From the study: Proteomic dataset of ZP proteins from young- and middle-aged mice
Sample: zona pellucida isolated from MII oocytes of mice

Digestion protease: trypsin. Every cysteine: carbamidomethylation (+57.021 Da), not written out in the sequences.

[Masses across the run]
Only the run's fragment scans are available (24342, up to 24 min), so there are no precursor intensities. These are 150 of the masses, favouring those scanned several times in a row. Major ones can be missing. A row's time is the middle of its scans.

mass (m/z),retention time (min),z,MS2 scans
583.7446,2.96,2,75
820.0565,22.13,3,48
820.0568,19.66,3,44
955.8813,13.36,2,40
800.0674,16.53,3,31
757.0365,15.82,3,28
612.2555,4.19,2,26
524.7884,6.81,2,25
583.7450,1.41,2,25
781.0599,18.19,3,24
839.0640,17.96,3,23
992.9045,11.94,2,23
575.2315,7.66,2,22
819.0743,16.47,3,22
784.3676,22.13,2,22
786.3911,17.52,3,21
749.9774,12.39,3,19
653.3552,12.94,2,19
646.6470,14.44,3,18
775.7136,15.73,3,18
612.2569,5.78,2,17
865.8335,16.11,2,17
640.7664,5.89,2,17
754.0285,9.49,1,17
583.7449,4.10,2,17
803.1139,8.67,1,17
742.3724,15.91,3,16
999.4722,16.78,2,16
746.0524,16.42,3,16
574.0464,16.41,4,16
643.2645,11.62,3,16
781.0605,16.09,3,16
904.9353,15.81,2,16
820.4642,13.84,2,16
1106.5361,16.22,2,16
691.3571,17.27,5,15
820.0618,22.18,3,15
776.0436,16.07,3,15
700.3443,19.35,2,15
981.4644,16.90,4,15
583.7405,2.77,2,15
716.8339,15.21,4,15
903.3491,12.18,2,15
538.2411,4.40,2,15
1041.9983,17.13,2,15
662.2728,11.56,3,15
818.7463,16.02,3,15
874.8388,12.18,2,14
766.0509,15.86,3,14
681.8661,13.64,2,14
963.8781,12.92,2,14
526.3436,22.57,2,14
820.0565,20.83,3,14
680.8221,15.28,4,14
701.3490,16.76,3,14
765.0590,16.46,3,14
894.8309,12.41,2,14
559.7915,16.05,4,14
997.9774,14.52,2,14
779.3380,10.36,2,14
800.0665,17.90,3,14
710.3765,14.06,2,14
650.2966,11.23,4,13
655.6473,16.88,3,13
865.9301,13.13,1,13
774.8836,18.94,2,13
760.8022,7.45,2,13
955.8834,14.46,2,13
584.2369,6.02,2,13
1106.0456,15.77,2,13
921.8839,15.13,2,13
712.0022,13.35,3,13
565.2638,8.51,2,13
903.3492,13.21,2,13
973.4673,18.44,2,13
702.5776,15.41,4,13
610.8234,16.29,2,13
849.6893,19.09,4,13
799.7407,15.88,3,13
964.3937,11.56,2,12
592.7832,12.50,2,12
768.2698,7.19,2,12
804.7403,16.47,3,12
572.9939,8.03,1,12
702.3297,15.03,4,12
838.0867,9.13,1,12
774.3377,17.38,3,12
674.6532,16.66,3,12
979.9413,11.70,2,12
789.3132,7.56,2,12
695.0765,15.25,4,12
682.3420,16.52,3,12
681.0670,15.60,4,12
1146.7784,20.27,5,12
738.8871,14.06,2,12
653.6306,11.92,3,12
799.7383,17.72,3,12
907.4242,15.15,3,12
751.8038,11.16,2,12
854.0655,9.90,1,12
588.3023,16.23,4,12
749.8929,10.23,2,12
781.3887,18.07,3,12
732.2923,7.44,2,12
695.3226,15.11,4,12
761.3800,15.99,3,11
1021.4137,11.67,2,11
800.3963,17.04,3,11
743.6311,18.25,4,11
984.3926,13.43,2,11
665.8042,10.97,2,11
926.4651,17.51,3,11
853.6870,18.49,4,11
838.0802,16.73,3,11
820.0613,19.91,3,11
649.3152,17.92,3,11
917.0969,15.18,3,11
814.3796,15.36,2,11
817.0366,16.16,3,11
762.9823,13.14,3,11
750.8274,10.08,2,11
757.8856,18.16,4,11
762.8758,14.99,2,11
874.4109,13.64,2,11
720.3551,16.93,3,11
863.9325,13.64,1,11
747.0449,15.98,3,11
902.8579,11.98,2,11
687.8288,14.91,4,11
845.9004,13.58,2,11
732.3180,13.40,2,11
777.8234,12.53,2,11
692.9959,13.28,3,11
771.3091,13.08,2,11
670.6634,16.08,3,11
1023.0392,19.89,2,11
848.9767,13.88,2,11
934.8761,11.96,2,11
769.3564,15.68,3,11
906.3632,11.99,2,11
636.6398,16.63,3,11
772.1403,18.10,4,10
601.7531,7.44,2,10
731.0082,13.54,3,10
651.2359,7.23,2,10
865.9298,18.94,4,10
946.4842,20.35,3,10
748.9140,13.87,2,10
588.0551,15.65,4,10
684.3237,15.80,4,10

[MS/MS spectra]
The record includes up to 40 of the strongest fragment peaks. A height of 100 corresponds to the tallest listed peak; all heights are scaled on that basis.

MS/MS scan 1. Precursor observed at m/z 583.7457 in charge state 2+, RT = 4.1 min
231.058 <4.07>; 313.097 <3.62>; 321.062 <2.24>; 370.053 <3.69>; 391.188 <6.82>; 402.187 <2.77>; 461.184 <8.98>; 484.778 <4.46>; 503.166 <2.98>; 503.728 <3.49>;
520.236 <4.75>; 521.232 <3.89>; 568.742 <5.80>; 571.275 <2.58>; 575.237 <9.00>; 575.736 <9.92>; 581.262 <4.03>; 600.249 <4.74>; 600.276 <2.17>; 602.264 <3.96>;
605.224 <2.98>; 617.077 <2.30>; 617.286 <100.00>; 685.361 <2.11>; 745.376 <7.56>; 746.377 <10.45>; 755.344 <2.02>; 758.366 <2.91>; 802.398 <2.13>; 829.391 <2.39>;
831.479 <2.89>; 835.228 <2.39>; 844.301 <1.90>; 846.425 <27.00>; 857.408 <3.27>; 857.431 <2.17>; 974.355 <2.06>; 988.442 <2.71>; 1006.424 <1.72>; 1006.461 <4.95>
Match: CCTKPESER
ID confidence: 99%
Protein: Albumin (ALB, P02769, Bos taurus), a common contaminant
Annotated peaks: 391.19 is y3; 520.24 is y4; 617.29 is y5; 745.38 is y6; 846.43 is y7; 1006.46 is y8; 503.73 is y8++; 321.06 is b2; 600.25 is y5-NH3; 829.39 is y7-NH3; 988.44 is y8-H2O; 974.36 is b8-H2O; 575.24 is precursor-NH3++; 575.74 is precursor-NH3++ isotope

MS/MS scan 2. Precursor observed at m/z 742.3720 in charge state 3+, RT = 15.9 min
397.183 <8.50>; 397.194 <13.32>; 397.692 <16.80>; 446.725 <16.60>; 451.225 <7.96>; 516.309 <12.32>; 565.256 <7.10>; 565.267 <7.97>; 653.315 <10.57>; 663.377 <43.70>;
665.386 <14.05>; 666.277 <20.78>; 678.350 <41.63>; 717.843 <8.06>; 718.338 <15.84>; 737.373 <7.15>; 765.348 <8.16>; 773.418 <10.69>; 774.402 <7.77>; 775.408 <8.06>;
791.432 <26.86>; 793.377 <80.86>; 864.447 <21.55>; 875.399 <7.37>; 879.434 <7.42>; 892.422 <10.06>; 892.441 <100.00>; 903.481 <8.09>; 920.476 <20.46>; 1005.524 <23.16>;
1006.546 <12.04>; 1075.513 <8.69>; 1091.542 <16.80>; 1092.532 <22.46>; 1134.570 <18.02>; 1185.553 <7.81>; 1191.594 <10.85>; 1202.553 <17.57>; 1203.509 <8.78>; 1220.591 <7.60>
Match: LGE(me)HNIDVLEGNEQFINAAK
ID confidence: 85%
Competing matches: anything else - 15%
Protein: Trypsin (P00761, Sus scrofa), a common contaminant
Annotated peaks: 516.31 is y5; 663.38 is y6; 791.43 is y7; 920.48 is y8; 1091.54 is y10; 1220.59 is y11; 451.23 is b4; 565.27 is b5; 678.35 is b6; 793.38 is b7; 397.19 is b7++; 892.44 is b8; 446.73 is b8++; 1005.52 is b9; 1134.57 is b10; 1191.59 is b11; 653.32 is b12++; 717.84 is b13++; 774.40 is y7-NH3; 1202.55 is y11-H2O; 879.43 is y16-NH3++; 864.45 is a8

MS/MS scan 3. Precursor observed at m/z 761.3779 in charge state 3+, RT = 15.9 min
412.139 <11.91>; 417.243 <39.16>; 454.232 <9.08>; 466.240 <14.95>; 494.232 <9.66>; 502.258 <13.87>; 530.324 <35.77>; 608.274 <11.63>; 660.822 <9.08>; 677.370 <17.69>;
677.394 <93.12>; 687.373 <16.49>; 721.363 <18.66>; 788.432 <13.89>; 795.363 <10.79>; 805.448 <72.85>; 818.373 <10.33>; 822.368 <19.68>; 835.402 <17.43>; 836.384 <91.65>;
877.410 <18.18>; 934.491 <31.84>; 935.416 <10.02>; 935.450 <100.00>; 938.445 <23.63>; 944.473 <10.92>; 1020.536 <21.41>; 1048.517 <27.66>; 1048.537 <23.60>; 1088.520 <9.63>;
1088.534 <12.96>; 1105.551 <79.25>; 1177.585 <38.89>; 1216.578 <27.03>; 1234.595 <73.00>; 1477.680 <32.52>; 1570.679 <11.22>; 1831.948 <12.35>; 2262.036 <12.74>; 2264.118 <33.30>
Match: GKLFDSTIADEGTWTLEDRK
ID confidence: 60%
Competing matches: anything else - 40%
Protein: NudC domain-containing protein 2 (Nudcd2, Q9CQ48), if the peptide is right
Annotated peaks: 1105.55 is y9; 1048.54 is b10; 1177.59 is b11; 1234.60 is b12; 1088.53 is y9-NH3; 1216.58 is b12-H2O; 1020.54 is a10

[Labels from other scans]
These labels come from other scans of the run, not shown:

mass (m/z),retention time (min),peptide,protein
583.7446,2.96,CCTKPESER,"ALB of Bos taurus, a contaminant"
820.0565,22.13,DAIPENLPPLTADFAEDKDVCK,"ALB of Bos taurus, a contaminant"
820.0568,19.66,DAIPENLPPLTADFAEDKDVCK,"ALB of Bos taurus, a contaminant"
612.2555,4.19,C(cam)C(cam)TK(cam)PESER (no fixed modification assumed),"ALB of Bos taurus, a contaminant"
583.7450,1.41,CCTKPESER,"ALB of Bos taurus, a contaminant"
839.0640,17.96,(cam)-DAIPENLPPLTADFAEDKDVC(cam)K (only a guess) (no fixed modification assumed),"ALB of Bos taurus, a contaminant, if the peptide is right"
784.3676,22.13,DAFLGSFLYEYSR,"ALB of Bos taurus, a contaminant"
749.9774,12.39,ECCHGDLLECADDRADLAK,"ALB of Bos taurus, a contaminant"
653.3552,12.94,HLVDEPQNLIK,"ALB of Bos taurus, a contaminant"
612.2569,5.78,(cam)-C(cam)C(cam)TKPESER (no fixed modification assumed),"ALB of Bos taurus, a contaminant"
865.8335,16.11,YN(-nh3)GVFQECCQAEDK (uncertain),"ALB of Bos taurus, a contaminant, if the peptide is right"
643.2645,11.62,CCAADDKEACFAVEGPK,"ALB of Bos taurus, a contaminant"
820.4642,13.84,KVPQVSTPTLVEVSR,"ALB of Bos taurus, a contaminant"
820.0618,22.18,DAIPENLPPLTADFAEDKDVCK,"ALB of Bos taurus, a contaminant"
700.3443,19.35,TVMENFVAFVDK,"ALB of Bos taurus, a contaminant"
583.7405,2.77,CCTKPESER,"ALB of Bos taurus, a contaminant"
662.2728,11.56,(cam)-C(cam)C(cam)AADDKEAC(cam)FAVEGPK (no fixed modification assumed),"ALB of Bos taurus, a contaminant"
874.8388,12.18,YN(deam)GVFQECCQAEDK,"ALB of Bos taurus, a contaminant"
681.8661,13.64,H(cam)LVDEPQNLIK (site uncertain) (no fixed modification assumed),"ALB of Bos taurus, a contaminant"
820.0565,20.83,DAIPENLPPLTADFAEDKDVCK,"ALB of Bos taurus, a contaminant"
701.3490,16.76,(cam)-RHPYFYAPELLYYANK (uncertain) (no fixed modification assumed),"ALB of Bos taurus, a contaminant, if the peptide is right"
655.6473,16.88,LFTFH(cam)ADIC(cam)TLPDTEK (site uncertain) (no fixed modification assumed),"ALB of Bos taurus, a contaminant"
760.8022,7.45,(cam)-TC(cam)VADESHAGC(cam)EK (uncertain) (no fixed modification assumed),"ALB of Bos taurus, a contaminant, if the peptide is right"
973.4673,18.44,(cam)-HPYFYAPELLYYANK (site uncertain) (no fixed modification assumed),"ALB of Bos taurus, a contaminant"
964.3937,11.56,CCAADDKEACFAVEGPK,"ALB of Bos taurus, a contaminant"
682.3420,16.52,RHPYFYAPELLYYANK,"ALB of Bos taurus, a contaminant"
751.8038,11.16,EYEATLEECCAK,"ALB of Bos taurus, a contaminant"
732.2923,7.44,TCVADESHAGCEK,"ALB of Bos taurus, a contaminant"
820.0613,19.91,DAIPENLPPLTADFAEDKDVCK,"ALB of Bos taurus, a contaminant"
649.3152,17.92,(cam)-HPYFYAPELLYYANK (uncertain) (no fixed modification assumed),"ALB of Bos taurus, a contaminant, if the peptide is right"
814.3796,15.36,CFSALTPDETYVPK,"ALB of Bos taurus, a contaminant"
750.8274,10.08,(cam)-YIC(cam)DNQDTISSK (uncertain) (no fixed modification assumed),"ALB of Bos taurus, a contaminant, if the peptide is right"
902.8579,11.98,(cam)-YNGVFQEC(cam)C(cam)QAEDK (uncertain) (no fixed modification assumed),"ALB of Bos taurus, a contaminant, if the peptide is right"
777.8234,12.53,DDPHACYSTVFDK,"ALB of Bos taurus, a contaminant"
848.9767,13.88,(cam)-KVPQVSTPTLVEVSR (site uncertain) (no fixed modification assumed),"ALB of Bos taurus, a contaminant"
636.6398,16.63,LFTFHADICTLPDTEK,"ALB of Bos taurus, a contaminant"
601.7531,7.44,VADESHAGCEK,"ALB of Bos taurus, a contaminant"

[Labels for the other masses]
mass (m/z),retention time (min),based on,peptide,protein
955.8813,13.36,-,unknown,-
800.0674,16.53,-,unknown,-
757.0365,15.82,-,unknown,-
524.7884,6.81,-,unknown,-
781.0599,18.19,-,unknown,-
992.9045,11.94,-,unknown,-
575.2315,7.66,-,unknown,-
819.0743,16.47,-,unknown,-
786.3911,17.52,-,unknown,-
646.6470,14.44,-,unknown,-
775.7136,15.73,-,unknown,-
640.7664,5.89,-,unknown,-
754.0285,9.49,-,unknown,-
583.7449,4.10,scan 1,CCTKPESER,"ALB of Bos taurus, a contaminant"
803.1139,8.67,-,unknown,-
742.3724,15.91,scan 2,LGE(me)HNIDVLEGNEQFINAAK,"Trypsin (P00761) of Sus scrofa, a contaminant"
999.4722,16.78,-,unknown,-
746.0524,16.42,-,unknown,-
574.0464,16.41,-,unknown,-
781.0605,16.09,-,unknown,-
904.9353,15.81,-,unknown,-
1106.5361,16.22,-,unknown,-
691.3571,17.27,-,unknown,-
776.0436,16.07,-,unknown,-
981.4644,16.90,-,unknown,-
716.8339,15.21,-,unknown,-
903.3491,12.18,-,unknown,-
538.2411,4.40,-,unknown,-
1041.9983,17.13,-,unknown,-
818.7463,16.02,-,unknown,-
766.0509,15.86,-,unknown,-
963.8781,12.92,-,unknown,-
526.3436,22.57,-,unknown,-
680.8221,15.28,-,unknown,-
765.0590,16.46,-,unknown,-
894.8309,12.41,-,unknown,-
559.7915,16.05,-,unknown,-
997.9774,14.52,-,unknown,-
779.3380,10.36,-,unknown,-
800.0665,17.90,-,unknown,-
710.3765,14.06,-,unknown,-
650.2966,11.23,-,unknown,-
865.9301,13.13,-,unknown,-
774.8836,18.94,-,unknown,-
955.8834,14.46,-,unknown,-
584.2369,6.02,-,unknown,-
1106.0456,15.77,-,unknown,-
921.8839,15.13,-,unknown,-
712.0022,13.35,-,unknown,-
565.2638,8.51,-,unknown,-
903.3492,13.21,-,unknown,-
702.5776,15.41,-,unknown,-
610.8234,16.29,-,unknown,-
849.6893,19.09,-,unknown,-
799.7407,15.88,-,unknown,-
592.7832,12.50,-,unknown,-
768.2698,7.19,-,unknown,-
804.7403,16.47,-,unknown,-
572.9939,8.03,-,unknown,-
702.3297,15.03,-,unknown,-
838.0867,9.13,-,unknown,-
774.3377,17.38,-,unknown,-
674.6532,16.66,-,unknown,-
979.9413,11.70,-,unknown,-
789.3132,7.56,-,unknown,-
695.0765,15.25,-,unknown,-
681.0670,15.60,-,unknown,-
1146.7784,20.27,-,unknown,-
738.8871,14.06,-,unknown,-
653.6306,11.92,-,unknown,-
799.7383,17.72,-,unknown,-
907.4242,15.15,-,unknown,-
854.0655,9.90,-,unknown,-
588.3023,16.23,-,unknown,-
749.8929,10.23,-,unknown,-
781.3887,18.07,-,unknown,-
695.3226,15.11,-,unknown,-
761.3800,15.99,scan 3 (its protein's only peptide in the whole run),GKLFDSTIADEGTWTLEDRK (uncertain),"Nudcd2, if the peptide is right (rests on one peptide)"
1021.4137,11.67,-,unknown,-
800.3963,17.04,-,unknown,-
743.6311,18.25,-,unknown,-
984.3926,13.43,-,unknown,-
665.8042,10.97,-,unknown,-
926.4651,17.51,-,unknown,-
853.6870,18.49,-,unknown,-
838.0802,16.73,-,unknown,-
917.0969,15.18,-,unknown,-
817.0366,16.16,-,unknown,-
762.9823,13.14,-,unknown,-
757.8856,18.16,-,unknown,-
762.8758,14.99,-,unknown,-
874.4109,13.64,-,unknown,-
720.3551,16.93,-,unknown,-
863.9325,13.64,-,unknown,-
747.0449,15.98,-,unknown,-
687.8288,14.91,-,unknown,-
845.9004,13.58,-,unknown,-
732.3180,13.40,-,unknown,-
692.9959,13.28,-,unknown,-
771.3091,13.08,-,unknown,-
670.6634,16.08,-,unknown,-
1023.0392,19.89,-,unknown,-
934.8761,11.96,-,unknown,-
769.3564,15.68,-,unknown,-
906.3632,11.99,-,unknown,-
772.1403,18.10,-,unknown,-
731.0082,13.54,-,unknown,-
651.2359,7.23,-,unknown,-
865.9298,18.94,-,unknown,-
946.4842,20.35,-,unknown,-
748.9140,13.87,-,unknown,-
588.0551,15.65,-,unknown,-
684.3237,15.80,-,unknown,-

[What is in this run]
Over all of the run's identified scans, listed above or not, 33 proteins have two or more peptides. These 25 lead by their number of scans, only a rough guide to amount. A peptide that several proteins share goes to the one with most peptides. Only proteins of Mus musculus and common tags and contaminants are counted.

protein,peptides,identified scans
"Albumin (ALB, P02769, Bos taurus), a common contaminant",155,1544
"Trypsin (P00761, Sus scrofa), a common contaminant",32,351
"Keratin, type II cytoskeletal 1 (KRT1, P04264, Homo sapiens), a common contaminant",41,195
"Keratin, type I cytoskeletal 10 (KRT10, P13645, Homo sapiens), a common contaminant",42,134
"Keratin, type II cytoskeletal 2 epidermal (KRT2, P35908, Homo sapiens), a common contaminant",33,100
"Keratin, type I cytoskeletal 9 (KRT9, P35527, Homo sapiens), a common contaminant",26,89
"Zona pellucida sperm-binding protein 2 (Zp2, P20239)",23,65
"Zona pellucida sperm-binding protein 3 (Zp3, P10761)",15,51
"Keratin, type I cytoskeletal 14 (KRT14, P02533, Homo sapiens), a common contaminant",17,33
"Zona pellucida sperm-binding protein 1 (Zp1, Q62005)",7,30
"Keratin, type II cytoskeletal 5 (KRT5, P13647, Homo sapiens), a common contaminant",13,26
"Hornerin (HRNR, Q86YZ3, Homo sapiens), a common contaminant",7,19
"Transthyretin (TTR, O46375, Bos taurus), a common contaminant",7,18
"Keratin, type II cytoskeletal 6A (KRT6A, P02538, Homo sapiens), a common contaminant",8,15
"CUB and zona pellucida-like domain-containing protein 1 (Cuzd1, P70412)",4,9
"Filaggrin-2 (FLG2, Q5D862, Homo sapiens), a common contaminant",3,9
"Ubiquitin-ribosomal protein eS31 fusion protein (Rps27a, P62983) (or a close relative)",2,7
"Succinyl-CoA:3-ketoacid coenzyme A transferase 2A, mitochondrial (Oxct2a, Q9JJN4) (or a close relative)",2,7
"Dermcidin (DCD, P81605, Homo sapiens), a common contaminant",3,6
"trypsin (Try10, Q792Z1)",3,6
"Heat shock 70 kDa protein 1A (Hspa1a, Q61696) (or a close relative)",4,5
"Desmoplakin (Dsp, E9Q557)",3,5
"Antithrombin-III (SERPINC1, P41361, Bos taurus), a common contaminant",4,4
"L-lactate dehydrogenase C chain (Ldhc, P00342)",2,4
"Lactadherin (Mfge8, P21956)",2,4